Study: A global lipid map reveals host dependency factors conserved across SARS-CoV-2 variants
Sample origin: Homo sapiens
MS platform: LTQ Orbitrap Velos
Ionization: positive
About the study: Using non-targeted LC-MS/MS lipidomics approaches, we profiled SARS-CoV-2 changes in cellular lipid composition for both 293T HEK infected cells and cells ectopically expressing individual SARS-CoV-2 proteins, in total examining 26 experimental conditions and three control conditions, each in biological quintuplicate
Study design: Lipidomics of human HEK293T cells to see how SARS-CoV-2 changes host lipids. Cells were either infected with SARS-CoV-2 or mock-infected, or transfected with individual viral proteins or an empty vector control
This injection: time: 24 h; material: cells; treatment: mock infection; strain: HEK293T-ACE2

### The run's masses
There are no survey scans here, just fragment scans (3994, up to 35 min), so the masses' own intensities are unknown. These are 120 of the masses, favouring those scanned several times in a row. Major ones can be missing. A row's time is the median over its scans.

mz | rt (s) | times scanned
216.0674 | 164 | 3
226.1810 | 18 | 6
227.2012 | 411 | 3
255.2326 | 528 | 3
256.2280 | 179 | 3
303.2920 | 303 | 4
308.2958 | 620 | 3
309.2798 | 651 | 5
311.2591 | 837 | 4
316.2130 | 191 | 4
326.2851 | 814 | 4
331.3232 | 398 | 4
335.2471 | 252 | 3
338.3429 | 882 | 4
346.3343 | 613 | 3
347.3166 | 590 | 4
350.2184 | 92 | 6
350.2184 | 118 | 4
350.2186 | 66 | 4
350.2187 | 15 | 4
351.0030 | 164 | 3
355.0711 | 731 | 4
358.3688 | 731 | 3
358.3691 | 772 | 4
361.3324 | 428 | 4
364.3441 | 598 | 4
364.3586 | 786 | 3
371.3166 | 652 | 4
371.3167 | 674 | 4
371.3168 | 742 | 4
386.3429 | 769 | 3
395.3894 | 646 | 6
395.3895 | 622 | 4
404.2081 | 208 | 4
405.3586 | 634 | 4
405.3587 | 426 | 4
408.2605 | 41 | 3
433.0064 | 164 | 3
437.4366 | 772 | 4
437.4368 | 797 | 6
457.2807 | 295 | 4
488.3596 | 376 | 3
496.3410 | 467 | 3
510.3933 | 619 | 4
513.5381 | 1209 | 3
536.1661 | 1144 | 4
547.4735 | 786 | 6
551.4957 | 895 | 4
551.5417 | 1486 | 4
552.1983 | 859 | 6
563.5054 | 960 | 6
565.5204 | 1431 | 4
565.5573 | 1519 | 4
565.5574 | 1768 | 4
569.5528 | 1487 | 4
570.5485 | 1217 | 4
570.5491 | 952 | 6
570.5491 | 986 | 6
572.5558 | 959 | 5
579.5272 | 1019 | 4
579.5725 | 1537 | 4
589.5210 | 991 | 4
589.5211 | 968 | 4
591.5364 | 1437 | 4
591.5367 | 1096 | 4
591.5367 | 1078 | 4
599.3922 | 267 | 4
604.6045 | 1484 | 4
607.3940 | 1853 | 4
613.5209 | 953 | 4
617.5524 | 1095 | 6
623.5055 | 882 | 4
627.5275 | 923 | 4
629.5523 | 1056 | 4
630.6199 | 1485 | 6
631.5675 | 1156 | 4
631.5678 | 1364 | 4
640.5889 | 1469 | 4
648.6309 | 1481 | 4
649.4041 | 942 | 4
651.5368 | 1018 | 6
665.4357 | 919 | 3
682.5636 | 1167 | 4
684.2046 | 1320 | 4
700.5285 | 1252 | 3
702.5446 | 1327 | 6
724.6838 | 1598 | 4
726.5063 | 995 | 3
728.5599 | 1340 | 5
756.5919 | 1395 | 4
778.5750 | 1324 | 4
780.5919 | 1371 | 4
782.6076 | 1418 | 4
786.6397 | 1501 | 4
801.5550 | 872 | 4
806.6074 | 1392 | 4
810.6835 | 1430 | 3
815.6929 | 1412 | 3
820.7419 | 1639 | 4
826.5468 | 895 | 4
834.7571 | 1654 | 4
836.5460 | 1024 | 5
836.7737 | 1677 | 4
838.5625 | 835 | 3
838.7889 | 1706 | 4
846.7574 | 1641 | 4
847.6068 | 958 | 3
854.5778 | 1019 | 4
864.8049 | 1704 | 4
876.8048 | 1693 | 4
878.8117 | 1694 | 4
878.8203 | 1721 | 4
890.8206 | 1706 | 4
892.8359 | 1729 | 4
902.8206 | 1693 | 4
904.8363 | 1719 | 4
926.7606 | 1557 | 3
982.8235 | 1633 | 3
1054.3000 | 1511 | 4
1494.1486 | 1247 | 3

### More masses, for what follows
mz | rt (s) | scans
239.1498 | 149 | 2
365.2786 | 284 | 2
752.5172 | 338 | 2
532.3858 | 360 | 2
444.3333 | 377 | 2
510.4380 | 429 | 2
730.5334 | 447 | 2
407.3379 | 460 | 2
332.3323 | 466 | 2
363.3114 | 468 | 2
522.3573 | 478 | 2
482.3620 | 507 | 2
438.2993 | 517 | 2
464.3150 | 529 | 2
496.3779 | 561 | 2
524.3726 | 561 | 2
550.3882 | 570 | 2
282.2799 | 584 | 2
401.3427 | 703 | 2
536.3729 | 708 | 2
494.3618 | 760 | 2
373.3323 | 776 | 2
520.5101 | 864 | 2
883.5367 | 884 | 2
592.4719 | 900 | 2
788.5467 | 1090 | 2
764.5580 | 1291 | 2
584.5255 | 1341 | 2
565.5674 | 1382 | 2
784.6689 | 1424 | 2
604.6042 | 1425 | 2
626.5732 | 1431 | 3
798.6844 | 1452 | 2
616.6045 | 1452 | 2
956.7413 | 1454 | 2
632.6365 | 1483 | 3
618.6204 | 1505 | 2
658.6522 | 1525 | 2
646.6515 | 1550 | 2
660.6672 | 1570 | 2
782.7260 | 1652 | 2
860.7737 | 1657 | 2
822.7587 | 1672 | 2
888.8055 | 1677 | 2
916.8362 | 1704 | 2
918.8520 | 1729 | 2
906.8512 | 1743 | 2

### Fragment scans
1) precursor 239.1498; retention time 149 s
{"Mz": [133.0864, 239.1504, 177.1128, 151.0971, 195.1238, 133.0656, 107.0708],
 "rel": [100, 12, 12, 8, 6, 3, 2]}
C10H22O6, seen as [M+H]+; assigned to pentaethylene glycol, OCCOCCOCCOCCOCCO. (p = 0.93). Class: Organooxygen compounds.
Peak assignments:
  133.0864 = C6H13O3+ (piece *CCOCCOCCO)
  151.0971 = C6H15O4+ (piece *OCCOCCOCCO)
  177.1128 = C8H17O4+ (piece *CCOCCOCCOCCO)
  195.1238 = C8H19O5+
  239.1504 = C10H23O6+ precursor
Candidates for C10H22O6 [M+H]+, with the chance of each:
  pentaethylene glycol, OCCOCCOCCOCCOCCO (0.93)
  other (0.07)

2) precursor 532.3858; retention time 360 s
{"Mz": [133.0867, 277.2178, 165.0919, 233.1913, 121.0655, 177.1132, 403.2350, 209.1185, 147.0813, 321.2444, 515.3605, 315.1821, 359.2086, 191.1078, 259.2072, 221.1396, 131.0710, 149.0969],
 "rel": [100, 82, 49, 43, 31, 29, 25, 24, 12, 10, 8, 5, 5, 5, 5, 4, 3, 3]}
Likely CC(C)(C)CC(C)(C)c1ccc(OCCOCCOCCOCCOCCOCCOCCO)cc1 (C28H50O8, [M+NH4]+). (p = 0.73). Class: Benzene and substituted derivatives.
Peak assignments:
  121.0655 = C8H9O+
  147.0813 = C10H11O+
  165.0919 = C10H13O2+
  191.1078 = C12H15O2+
  209.1185 = C12H17O3+
  233.1913 = C16H25O+ (piece *CCOc1ccc(C(C)(C)CC(C)(C)C)cc1)
  259.2072 = C18H27O+
  277.2178 = C18H29O2+ (piece *CCOCCOc1ccc(C(C)(C)CC(C)(C)C)cc1)
  315.1821 = C16H27O6+
  359.2086 = C18H31O7+
  403.2350 = C20H35O8+ (piece *c1ccc(OCCOCCOCCOCCOCCOCCOCCO)cc1)
  515.3605 = C28H51O8+
Candidates for C28H50O8 [M+NH4]+, with the chance of each:
  CC(C)(C)CC(C)(C)c1ccc(OCCOCCOCCOCCOCCOCCOCCO)cc1 (0.73)
  other (0.27)

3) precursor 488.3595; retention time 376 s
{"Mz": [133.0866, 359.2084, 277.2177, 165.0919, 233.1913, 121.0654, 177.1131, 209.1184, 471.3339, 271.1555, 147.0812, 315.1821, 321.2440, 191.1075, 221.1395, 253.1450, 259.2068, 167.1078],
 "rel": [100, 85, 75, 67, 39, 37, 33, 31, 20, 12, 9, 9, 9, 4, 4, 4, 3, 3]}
Likely CC(C)(C)CC(C)(C)c1ccc(OCCOCCOCCOCCOCCOCCO)cc1 (C26H46O7, [M+NH4]+). (p = 0.73). Class: Benzene and substituted derivatives.
Peak assignments:
  121.0654 = C8H9O+
  147.0812 = C10H11O+
  165.0919 = C10H13O2+
  191.1075 = C12H15O2+
  209.1184 = C12H17O3+
  233.1913 = C16H25O+ (piece *CCOc1ccc(C(C)(C)CC(C)(C)C)cc1)
  271.1555 = C14H23O5+
  315.1821 = C16H27O6+
  359.2084 = C18H31O7+ (piece *c1ccc(OCCOCCOCCOCCOCCOCCO)cc1)
  471.3339 = C26H47O7+
Candidates for C26H46O7 [M+NH4]+, with the chance of each:
  CC(C)(C)CC(C)(C)c1ccc(OCCOCCOCCOCCOCCOCCO)cc1 (0.73)
  other (0.27)

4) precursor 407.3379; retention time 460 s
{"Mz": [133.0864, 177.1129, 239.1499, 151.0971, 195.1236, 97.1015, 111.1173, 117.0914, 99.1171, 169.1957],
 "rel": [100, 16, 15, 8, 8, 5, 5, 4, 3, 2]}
[M+H]+ of C22H46O6. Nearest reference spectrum Laureth-5, CCCCCCCCCCCCOCCOCCOCCOCCOCCO; the fit is partial, so an isomer is as likely. The spectrum does not place double bonds or branches.
Peak assignments:
  97.1015 = C7H13+
  99.1171 = C7H15+
  111.1173 = C8H15+
  117.0914 = C6H13O2+
  151.0971 = C6H15O4+
  169.1957 = C12H25+
  195.1236 = C8H19O5+
  239.1499 = C10H23O6+

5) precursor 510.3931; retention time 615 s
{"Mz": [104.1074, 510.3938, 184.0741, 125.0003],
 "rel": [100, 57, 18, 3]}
Likely the lipid LPC O-18:0 (C26H56NO6P, [M+H]+). (p = 0.75).
Peak assignments:
  104.1074 = C5H14NO+
  184.0741 = C5H15NO4P+
  510.3938 = C26H57NO6P+ precursor

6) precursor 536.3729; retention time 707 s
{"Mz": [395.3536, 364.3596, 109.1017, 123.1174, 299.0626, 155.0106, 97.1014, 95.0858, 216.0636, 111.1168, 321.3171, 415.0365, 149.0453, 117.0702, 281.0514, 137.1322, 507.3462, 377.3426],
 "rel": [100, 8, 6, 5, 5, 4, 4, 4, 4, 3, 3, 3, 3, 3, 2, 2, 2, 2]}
Lipid: LPE 22:1 (C27H54NO7P, [M+H]+).
Peak assignments:
  109.1017 = C8H13+
  123.1174 = C9H15+
  155.0106 = C3H8O5P+
  364.3596 = C24H46NO+
  395.3536 = C25H47O3+

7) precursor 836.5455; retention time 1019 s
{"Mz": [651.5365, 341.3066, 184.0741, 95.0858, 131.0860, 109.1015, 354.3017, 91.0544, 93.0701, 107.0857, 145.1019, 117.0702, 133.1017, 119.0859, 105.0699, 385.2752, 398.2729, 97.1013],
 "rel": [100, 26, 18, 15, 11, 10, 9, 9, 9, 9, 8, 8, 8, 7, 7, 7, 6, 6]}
phosphatidylserine; PS 40:6; C46H78NO10P; [M+H]+.
Peak assignments:
  91.0544 = C7H7+
  93.0701 = C7H9+
  95.0858 = C7H11+
  97.1013 = C7H13+
  105.0699 = C8H9+
  107.0857 = C8H11+
  109.1015 = C8H13+
  117.0702 = C9H9+
  119.0859 = C9H11+
  131.0860 = C10H11+
  133.1017 = C10H13+
  145.1019 = C11H13+
  341.3066 = C21H41O3+
  354.3017 = C21H40NO3+
  385.2752 = C25H37O3+

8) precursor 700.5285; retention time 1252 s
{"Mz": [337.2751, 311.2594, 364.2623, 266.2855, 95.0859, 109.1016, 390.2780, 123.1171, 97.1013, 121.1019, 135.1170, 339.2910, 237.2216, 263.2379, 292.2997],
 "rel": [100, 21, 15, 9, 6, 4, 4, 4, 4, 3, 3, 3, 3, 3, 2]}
[M+H]+ of PE O-34:3, C39H74NO7P; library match, given at the level the spectrum supports. Compound class: ether phosphatidylethanolamine.
Peak assignments:
  95.0859 = C7H11+
  97.1013 = C7H13+
  109.1016 = C8H13+
  121.1019 = C9H13+
  123.1171 = C9H15+
  135.1170 = C10H15+
  263.2379 = C18H31O+
  266.2855 = C18H36N+
  337.2751 = C21H37O3+
  364.2623 = C18H39NO4P+

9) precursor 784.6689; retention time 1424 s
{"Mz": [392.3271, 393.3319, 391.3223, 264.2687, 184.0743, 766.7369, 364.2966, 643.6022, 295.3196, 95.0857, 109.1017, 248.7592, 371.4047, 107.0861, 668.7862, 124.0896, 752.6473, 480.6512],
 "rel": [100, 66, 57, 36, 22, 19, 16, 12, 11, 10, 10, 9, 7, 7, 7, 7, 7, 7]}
The fragments point to hexosylceramide: HexCer 18:1;O2/22:0, C46H89NO8, [M+H]+.
Peak assignments:
  95.0857 = C7H11+
  107.0861 = C8H11+
  109.1017 = C8H13+
  264.2687 = C18H34N+
  391.3223 = C25H43O3+

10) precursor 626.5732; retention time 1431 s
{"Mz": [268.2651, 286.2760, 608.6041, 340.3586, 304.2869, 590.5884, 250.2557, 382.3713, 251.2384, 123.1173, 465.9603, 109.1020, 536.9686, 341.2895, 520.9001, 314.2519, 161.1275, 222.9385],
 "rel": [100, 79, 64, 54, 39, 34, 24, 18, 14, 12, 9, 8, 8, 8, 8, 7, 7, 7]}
Likely the lipid Cer 38:1;O4 (C38H75NO5, [M+H]+). (p = 0.90).
Peak assignments:
  109.1020 = C8H13+
  123.1173 = C9H15+
  251.2384 = C17H31O+
  268.2651 = C17H34NO+
  286.2760 = C17H36NO2+
  304.2869 = C17H38NO3+
  340.3586 = C22H46NO+
  382.3713 = C24H48NO2+

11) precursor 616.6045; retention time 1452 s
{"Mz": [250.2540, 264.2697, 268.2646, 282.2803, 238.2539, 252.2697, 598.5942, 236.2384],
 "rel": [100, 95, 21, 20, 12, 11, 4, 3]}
Fragments are those of a ceramide. Mass fits Cer 41:2;O2, C41H79NO3, as [M+H-H2O]+.
Peak assignments:
  238.2539 = C16H32N+
  250.2540 = C17H32N+
  252.2697 = C17H34N+
  264.2697 = C18H34N+
  268.2646 = C17H34NO+
  282.2803 = C18H36NO+

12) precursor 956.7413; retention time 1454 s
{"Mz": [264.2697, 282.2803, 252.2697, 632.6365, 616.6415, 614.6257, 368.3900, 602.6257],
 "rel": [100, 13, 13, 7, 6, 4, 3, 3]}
Tentatively the lipid Hex2Cer 42:1;O2 (C54H103NO13, [M+H-H2O]+). (p = 0.67).
Peak assignments:
  252.2697 = C17H34N+
  264.2697 = C18H34N+
  282.2803 = C18H36NO+
  614.6257 = C42H80NO+
  616.6415 = C42H82NO+
  632.6365 = C42H82NO2+

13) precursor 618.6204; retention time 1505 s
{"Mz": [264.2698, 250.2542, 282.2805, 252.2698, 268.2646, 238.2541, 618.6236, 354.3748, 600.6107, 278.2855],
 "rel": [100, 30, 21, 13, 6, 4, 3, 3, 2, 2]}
[M+H-H2O]+ of Cer 41:1;O2, C41H81NO3 (rule-based lipid annotation). Sum composition; the individual chains are not resolved.
Peak assignments:
  250.2542 = C17H32N+
  252.2698 = C17H34N+
  264.2698 = C18H34N+
  268.2646 = C17H34NO+
  282.2805 = C18H36NO+
  618.6236 = C41H80NO2+ precursor

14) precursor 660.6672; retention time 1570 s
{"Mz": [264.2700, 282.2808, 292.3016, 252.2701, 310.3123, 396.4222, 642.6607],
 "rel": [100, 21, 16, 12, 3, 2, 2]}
Fragments are those of a ceramide. Mass fits Cer 18:1;O2/26:0, C44H87NO3, as [M+H-H2O]+. Double-bond positions are not determined.
Peak assignments:
  252.2701 = C17H34N+
  264.2700 = C18H34N+
  282.2808 = C18H36NO+
  292.3016 = C20H38N+

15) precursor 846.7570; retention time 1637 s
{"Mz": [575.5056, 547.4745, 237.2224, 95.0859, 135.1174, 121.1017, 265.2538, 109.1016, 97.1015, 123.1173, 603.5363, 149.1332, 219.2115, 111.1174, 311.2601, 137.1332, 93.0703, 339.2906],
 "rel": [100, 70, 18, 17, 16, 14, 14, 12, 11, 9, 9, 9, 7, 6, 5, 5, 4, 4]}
triacylglycerol; TG 50:3; C53H96O6; [M+NH4]+. Sum composition; the individual chains are not resolved.
Peak assignments:
  93.0703 = C7H9+
  95.0859 = C7H11+
  97.1015 = C7H13+
  109.1016 = C8H13+
  111.1174 = C8H15+
  121.1017 = C9H13+
  123.1173 = C9H15+
  135.1174 = C10H15+
  137.1332 = C10H17+
  149.1332 = C11H17+
  219.2115 = C16H27+
  237.2224 = C16H29O+
  265.2538 = C18H33O+
  311.2601 = C19H35O3+
  339.2906 = C21H39O3+
  547.4745 = C35H63O4+
  575.5056 = C37H67O4+
  603.5363 = C39H71O4+

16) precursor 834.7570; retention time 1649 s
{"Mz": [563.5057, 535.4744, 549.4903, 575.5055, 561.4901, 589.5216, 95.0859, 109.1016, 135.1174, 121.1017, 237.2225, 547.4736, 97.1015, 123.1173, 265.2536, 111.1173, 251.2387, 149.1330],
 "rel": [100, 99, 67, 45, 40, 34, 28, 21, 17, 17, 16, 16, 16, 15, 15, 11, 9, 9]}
triacylglycerol; TG 49:2; C52H96O6; [M+NH4]+. Only the total of carbons and double bonds is known.
Peak assignments:
  95.0859 = C7H11+
  97.1015 = C7H13+
  109.1016 = C8H13+
  111.1173 = C8H15+
  121.1017 = C9H13+
  123.1173 = C9H15+
  135.1174 = C10H15+
  149.1330 = C11H17+
  237.2225 = C16H29O+
  251.2387 = C17H31O+
  265.2536 = C18H33O+
  535.4744 = C34H63O4+
  547.4736 = C35H63O4+
  549.4903 = C35H65O4+
  561.4901 = C36H65O4+
  563.5057 = C36H67O4+
  575.5055 = C37H67O4+
  589.5216 = C38H69O4+

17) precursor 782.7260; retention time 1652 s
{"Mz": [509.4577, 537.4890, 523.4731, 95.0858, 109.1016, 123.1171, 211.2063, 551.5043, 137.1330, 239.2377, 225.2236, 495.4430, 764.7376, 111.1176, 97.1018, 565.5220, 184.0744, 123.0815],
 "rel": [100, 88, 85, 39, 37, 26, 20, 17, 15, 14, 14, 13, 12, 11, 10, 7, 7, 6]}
[M+NH4]+ of TG 45:0, C48H92O6 (rule-based lipid annotation). Only the total of carbons and double bonds is known.
Peak assignments:
  95.0858 = C7H11+
  97.1018 = C7H13+
  109.1016 = C8H13+
  111.1176 = C8H15+
  123.0815 = C8H11O+
  123.1171 = C9H15+
  137.1330 = C10H17+
  211.2063 = C14H27O+
  239.2377 = C16H31O+
  495.4430 = C31H59O4+
  509.4577 = C32H61O4+
  523.4731 = C33H63O4+
  537.4890 = C34H65O4+
  551.5043 = C35H67O4+
  565.5220 = C36H69O4+

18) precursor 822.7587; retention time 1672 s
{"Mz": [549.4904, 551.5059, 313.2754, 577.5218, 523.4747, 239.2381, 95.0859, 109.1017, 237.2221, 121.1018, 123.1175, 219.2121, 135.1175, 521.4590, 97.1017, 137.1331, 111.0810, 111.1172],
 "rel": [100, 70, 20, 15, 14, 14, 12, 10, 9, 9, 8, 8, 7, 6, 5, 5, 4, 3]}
[M+NH4]+ of TG 48:1, C51H96O6 (rule-based lipid annotation).
Peak assignments:
  95.0859 = C7H11+
  97.1017 = C7H13+
  109.1017 = C8H13+
  121.1018 = C9H13+
  123.1175 = C9H15+
  135.1175 = C10H15+
  137.1331 = C10H17+
  219.2121 = C16H27+
  237.2221 = C16H29O+
  239.2381 = C16H31O+
  313.2754 = C19H37O3+
  521.4590 = C33H61O4+
  523.4747 = C33H63O4+
  549.4904 = C35H65O4+
  551.5059 = C35H67O4+
  577.5218 = C37H69O4+

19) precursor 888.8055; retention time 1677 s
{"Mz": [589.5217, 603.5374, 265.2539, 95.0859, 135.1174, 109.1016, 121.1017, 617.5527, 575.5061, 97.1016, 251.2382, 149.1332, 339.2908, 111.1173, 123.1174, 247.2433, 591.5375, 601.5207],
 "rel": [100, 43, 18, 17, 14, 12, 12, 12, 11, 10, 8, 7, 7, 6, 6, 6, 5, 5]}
triacylglycerol; TG 53:3; C56H102O6; [M+NH4]+. Only the total of carbons and double bonds is known.
Peak assignments:
  95.0859 = C7H11+
  97.1016 = C7H13+
  109.1016 = C8H13+
  111.1173 = C8H15+
  121.1017 = C9H13+
  123.1174 = C9H15+
  135.1174 = C10H15+
  149.1332 = C11H17+
  247.2433 = C18H31+
  251.2382 = C17H31O+
  265.2539 = C18H33O+
  339.2908 = C21H39O3+
  575.5061 = C37H67O4+
  589.5217 = C38H69O4+
  591.5375 = C38H71O4+
  601.5207 = C39H69O4+
  603.5374 = C39H71O4+
  617.5527 = C40H73O4+

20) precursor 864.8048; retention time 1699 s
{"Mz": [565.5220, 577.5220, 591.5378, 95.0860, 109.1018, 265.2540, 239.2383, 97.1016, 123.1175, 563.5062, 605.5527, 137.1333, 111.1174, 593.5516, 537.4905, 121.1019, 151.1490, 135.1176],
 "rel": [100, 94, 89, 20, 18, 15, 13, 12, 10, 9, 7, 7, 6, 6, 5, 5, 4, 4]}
triacylglycerol; TG 51:1; C54H102O6; [M+NH4]+. Sum composition; the individual chains are not resolved.
Peak assignments:
  95.0860 = C7H11+
  97.1016 = C7H13+
  109.1018 = C8H13+
  111.1174 = C8H15+
  121.1019 = C9H13+
  123.1175 = C9H15+
  137.1333 = C10H17+
  151.1490 = C11H19+
  239.2383 = C16H31O+
  265.2540 = C18H33O+
  537.4905 = C34H65O4+
  563.5062 = C36H67O4+
  565.5220 = C36H69O4+
  577.5220 = C37H69O4+
  591.5378 = C38H71O4+
  593.5516 = C38H73O4+
  605.5527 = C39H73O4+

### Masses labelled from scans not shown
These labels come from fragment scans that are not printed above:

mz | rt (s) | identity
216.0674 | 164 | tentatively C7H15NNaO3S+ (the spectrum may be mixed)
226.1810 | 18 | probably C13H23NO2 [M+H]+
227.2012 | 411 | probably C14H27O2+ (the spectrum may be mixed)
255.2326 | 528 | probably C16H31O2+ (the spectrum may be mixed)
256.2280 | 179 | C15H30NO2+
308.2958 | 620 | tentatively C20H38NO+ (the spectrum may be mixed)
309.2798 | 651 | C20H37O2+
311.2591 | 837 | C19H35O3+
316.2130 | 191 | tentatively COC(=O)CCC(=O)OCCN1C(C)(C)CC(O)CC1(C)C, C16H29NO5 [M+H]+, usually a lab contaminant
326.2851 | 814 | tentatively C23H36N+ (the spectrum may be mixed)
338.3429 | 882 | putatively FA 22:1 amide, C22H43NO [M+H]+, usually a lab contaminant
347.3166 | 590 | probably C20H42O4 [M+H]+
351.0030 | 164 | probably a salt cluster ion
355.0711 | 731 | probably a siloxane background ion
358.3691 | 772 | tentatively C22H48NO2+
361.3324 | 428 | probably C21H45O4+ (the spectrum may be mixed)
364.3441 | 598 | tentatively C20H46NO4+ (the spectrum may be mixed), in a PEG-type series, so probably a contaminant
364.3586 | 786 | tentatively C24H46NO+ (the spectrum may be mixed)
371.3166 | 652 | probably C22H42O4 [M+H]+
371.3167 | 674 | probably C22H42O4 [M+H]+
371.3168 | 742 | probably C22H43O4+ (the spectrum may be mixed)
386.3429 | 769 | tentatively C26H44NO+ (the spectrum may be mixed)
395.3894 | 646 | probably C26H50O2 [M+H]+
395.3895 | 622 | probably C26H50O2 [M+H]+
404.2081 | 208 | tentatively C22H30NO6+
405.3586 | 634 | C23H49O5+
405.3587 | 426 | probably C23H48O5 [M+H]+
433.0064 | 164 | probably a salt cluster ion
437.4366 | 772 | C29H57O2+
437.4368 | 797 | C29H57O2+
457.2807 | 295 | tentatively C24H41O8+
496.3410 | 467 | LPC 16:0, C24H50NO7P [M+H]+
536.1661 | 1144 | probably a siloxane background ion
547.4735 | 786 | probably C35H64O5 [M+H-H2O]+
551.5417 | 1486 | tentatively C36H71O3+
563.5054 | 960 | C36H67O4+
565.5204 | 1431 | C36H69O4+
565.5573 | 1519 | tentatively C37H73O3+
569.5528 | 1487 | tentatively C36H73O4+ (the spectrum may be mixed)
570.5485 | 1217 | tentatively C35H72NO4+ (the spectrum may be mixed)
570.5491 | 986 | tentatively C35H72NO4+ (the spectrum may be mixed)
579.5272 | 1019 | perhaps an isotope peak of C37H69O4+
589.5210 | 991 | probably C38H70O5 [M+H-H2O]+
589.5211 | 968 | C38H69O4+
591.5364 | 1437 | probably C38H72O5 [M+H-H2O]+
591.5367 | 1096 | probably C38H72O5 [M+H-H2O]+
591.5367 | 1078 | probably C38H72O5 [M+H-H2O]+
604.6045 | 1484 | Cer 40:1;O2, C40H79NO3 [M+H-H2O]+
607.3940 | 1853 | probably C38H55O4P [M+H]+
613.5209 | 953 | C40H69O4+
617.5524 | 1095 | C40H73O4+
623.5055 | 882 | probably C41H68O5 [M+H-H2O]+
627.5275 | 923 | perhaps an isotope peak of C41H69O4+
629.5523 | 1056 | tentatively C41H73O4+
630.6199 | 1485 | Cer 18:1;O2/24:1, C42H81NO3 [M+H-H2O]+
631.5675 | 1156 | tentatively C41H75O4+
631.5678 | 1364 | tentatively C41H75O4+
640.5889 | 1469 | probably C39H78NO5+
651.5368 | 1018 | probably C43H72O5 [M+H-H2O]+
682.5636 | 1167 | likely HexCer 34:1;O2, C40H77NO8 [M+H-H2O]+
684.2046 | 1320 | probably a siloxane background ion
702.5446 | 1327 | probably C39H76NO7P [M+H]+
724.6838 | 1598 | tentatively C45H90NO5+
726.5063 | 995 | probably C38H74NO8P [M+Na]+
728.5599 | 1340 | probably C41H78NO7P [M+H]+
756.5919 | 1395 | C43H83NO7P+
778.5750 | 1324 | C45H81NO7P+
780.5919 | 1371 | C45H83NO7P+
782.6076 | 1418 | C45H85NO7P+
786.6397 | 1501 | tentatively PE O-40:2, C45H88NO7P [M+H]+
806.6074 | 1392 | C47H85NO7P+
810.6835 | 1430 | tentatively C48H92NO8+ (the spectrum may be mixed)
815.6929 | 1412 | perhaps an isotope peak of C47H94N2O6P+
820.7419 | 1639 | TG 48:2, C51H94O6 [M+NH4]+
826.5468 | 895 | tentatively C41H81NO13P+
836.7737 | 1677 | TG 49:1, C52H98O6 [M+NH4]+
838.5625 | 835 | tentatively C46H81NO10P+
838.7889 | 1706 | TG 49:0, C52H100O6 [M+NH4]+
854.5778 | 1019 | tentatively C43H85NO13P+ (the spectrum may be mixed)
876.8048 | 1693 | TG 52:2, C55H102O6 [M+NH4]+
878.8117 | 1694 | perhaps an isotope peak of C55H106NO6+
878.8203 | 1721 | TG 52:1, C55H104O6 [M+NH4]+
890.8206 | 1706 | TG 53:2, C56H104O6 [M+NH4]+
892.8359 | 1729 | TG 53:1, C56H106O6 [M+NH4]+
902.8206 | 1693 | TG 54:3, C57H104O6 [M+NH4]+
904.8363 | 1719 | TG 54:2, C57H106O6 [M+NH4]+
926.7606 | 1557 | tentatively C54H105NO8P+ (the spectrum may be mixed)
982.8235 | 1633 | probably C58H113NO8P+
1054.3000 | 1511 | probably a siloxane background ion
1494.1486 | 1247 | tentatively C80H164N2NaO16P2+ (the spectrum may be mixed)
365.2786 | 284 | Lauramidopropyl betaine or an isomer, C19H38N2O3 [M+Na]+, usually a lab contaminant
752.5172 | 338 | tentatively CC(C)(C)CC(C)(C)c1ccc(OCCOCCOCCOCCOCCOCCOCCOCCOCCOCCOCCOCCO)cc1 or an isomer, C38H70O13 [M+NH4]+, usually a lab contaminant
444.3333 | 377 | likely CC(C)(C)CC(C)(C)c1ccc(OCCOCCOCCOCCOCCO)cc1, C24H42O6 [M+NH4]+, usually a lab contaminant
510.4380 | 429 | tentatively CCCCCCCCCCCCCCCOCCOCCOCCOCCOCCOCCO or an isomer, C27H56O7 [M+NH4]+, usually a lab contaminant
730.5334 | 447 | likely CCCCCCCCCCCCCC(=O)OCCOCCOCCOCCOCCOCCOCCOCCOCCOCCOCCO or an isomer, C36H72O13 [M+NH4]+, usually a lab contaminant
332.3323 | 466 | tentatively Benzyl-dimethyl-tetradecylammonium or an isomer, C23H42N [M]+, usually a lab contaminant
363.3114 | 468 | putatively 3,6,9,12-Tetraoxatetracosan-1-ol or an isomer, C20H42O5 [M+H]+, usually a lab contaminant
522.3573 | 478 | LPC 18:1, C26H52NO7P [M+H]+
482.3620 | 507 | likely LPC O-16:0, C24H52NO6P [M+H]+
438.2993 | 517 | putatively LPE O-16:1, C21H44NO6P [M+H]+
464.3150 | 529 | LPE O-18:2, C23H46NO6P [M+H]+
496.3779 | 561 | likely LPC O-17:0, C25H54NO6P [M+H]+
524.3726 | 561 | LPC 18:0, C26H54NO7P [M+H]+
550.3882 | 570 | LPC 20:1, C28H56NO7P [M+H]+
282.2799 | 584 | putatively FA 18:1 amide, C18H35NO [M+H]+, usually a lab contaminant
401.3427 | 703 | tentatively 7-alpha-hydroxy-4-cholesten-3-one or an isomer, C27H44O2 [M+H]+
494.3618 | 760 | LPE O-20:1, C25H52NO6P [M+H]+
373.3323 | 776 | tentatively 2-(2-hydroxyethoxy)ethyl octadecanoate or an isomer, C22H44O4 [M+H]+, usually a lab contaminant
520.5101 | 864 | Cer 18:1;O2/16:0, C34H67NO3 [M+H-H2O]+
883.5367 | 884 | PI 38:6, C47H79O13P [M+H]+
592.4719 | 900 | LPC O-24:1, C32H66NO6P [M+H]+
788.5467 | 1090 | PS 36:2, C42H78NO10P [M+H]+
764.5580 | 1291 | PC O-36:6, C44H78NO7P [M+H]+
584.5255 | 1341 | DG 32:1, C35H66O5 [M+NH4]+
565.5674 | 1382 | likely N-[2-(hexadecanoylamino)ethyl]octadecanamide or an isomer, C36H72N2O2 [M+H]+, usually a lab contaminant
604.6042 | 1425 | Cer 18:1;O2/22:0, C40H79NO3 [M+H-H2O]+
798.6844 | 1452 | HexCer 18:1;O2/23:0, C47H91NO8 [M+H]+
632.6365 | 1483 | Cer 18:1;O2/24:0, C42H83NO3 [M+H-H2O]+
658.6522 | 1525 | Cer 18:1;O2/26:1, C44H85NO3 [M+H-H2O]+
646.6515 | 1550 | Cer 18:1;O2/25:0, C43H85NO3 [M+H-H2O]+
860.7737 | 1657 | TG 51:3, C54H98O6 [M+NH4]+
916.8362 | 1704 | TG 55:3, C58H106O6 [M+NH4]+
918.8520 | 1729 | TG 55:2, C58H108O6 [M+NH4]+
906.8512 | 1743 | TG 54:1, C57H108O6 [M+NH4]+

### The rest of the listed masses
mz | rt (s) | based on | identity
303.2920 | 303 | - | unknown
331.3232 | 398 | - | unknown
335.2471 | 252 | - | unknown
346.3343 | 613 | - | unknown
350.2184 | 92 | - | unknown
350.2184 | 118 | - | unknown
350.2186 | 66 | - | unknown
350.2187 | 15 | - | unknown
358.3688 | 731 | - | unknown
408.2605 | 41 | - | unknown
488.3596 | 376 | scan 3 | likely CC(C)(C)CC(C)(C)c1ccc(OCCOCCOCCOCCOCCOCCO)cc1, C26H46O7 [M+NH4]+, usually a lab contaminant
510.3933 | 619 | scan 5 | likely LPC O-18:0, C26H56NO6P [M+H]+
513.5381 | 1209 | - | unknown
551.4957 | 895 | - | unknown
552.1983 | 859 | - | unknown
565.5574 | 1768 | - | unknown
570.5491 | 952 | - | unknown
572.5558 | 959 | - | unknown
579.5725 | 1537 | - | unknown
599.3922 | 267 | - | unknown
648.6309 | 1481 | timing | probably [M+H]+ of the molecule that gives 630.6199 (Cer 18:1;O2/24:1)
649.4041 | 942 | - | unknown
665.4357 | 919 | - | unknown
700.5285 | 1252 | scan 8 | putatively PE O-34:3, C39H74NO7P [M+H]+
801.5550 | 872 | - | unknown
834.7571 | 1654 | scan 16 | TG 49:2, C52H96O6 [M+NH4]+
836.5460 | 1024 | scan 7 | PS 40:6, C46H78NO10P [M+H]+
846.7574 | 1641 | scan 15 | TG 50:3, C53H96O6 [M+NH4]+
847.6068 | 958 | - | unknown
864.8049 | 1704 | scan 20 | TG 51:1, C54H102O6 [M+NH4]+
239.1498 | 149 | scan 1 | pentaethylene glycol, C10H22O6 [M+H]+, usually a lab contaminant
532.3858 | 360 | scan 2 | likely CC(C)(C)CC(C)(C)c1ccc(OCCOCCOCCOCCOCCOCCOCCO)cc1, C28H50O8 [M+NH4]+, usually a lab contaminant
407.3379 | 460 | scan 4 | tentatively Laureth-5 or an isomer, C22H46O6 [M+H]+, usually a lab contaminant
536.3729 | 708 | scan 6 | LPE 22:1, C27H54NO7P [M+H]+
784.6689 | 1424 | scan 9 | HexCer 18:1;O2/22:0, C46H89NO8 [M+H]+
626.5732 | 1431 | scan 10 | likely Cer 38:1;O4, C38H75NO5 [M+H]+
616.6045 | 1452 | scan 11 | Cer 41:2;O2, C41H79NO3 [M+H-H2O]+
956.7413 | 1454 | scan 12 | tentatively Hex2Cer 42:1;O2, C54H103NO13 [M+H-H2O]+
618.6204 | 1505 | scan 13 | Cer 41:1;O2, C41H81NO3 [M+H-H2O]+
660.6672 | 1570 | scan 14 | Cer 18:1;O2/26:0, C44H87NO3 [M+H-H2O]+
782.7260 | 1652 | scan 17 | TG 45:0, C48H92O6 [M+NH4]+
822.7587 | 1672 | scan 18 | TG 48:1, C51H96O6 [M+NH4]+
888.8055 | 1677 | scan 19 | TG 53:3, C56H102O6 [M+NH4]+

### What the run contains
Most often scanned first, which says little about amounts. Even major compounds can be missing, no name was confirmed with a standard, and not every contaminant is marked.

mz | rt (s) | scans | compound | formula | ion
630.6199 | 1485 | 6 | Cer 18:1;O2/24:1 | C42H81NO3 | [M+H-H2O]+
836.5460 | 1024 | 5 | PS 40:6 | C46H78NO10P | [M+H]+
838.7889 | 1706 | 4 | TG 49:0 | C52H100O6 | [M+NH4]+
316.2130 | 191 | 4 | tentatively COC(=O)CCC(=O)OCCN1C(C)(C)CC(O)CC1(C)C, usually a lab contaminant | C16H29NO5 | [M+H]+
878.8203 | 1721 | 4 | TG 52:1 | C55H104O6 | [M+NH4]+
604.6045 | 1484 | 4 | Cer 40:1;O2 | C40H79NO3 | [M+H-H2O]+
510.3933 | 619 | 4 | likely LPC O-18:0 | C26H56NO6P | [M+H]+
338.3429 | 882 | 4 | putatively FA 22:1 amide, usually a lab contaminant | C22H43NO | [M+H]+
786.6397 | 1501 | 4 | tentatively PE O-40:2 | C45H88NO7P | [M+H]+
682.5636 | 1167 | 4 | likely HexCer 34:1;O2 | C40H77NO8 | [M+H-H2O]+
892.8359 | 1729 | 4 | TG 53:1 | C56H106O6 | [M+NH4]+
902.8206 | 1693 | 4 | TG 54:3 | C57H104O6 | [M+NH4]+
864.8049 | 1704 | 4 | TG 51:1 | C54H102O6 | [M+NH4]+
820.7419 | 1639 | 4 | TG 48:2 | C51H94O6 | [M+NH4]+
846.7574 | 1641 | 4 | TG 50:3 | C53H96O6 | [M+NH4]+
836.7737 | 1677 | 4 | TG 49:1 | C52H98O6 | [M+NH4]+
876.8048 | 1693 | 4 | TG 52:2 | C55H102O6 | [M+NH4]+
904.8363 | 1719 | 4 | TG 54:2 | C57H106O6 | [M+NH4]+
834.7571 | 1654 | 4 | TG 49:2 | C52H96O6 | [M+NH4]+
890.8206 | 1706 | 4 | TG 53:2 | C56H104O6 | [M+NH4]+
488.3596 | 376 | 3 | likely CC(C)(C)CC(C)(C)c1ccc(OCCOCCOCCOCCOCCOCCO)cc1, usually a lab contaminant | C26H46O7 | [M+NH4]+
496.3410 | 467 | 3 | LPC 16:0 | C24H50NO7P | [M+H]+
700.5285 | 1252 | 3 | putatively PE O-34:3 | C39H74NO7P | [M+H]+
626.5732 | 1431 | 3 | likely Cer 38:1;O4 | C38H75NO5 | [M+H]+
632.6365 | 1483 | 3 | Cer 18:1;O2/24:0 | C42H83NO3 | [M+H-H2O]+
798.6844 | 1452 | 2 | HexCer 18:1;O2/23:0 | C47H91NO8 | [M+H]+
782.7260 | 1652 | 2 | TG 45:0 | C48H92O6 | [M+NH4]+
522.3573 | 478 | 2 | LPC 18:1 | C26H52NO7P | [M+H]+
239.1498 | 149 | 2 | pentaethylene glycol, usually a lab contaminant | C10H22O6 | [M+H]+
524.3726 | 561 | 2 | LPC 18:0 | C26H54NO7P | [M+H]+
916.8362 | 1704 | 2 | TG 55:3 | C58H106O6 | [M+NH4]+
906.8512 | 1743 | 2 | TG 54:1 | C57H108O6 | [M+NH4]+
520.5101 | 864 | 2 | Cer 18:1;O2/16:0 | C34H67NO3 | [M+H-H2O]+
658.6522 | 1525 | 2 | Cer 18:1;O2/26:1 | C44H85NO3 | [M+H-H2O]+
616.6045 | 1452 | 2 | Cer 41:2;O2 | C41H79NO3 | [M+H-H2O]+
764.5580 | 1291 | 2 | PC O-36:6 | C44H78NO7P | [M+H]+
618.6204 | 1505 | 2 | Cer 41:1;O2 | C41H81NO3 | [M+H-H2O]+
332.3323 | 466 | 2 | tentatively Benzyl-dimethyl-tetradecylammonium or an isomer, usually a lab contaminant | C23H42N | [M]+
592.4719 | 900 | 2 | LPC O-24:1 | C32H66NO6P | [M+H]+
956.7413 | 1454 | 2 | tentatively Hex2Cer 42:1;O2 | C54H103NO13 | [M+H-H2O]+
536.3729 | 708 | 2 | LPE 22:1 | C27H54NO7P | [M+H]+
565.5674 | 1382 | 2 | likely N-[2-(hexadecanoylamino)ethyl]octadecanamide or an isomer, usually a lab contaminant | C36H72N2O2 | [M+H]+
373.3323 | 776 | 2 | tentatively 2-(2-hydroxyethoxy)ethyl octadecanoate or an isomer, usually a lab contaminant | C22H44O4 | [M+H]+
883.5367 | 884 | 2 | PI 38:6 | C47H79O13P | [M+H]+
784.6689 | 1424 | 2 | HexCer 18:1;O2/22:0 | C46H89NO8 | [M+H]+
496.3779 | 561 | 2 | likely LPC O-17:0 | C25H54NO6P | [M+H]+
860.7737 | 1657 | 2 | TG 51:3 | C54H98O6 | [M+NH4]+
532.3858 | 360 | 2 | likely CC(C)(C)CC(C)(C)c1ccc(OCCOCCOCCOCCOCCOCCOCCO)cc1, usually a lab contaminant | C28H50O8 | [M+NH4]+
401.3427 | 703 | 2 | tentatively 7-alpha-hydroxy-4-cholesten-3-one or an isomer | C27H44O2 | [M+H]+
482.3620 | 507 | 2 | likely LPC O-16:0 | C24H52NO6P | [M+H]+
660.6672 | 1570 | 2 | Cer 18:1;O2/26:0 | C44H87NO3 | [M+H-H2O]+
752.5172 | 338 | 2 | tentatively CC(C)(C)CC(C)(C)c1ccc(OCCOCCOCCOCCOCCOCCOCCOCCOCCOCCOCCOCCO)cc1 or an isomer, usually a lab contaminant | C38H70O13 | [M+NH4]+
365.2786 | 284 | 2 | Lauramidopropyl betaine or an isomer, usually a lab contaminant | C19H38N2O3 | [M+Na]+
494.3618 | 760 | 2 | LPE O-20:1 | C25H52NO6P | [M+H]+
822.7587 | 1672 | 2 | TG 48:1 | C51H96O6 | [M+NH4]+
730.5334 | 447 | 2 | likely CCCCCCCCCCCCCC(=O)OCCOCCOCCOCCOCCOCCOCCOCCOCCOCCOCCO or an isomer, usually a lab contaminant | C36H72O13 | [M+NH4]+
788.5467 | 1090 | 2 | PS 36:2 | C42H78NO10P | [M+H]+
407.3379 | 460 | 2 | tentatively Laureth-5 or an isomer, usually a lab contaminant | C22H46O6 | [M+H]+
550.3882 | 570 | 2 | LPC 20:1 | C28H56NO7P | [M+H]+
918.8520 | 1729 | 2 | TG 55:2 | C58H108O6 | [M+NH4]+
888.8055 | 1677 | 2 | TG 53:3 | C56H102O6 | [M+NH4]+
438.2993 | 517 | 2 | putatively LPE O-16:1 | C21H44NO6P | [M+H]+
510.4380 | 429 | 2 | tentatively CCCCCCCCCCCCCCCOCCOCCOCCOCCOCCOCCO or an isomer, usually a lab contaminant | C27H56O7 | [M+NH4]+
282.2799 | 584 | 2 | putatively FA 18:1 amide, usually a lab contaminant | C18H35NO | [M+H]+
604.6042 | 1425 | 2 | Cer 18:1;O2/22:0 | C40H79NO3 | [M+H-H2O]+
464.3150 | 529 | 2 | LPE O-18:2 | C23H46NO6P | [M+H]+
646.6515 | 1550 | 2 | Cer 18:1;O2/25:0 | C43H85NO3 | [M+H-H2O]+
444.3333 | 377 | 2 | likely CC(C)(C)CC(C)(C)c1ccc(OCCOCCOCCOCCOCCO)cc1, usually a lab contaminant | C24H42O6 | [M+NH4]+
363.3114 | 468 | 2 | putatively 3,6,9,12-Tetraoxatetracosan-1-ol or an isomer, usually a lab contaminant | C20H42O5 | [M+H]+
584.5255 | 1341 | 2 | DG 32:1 | C35H66O5 | [M+NH4]+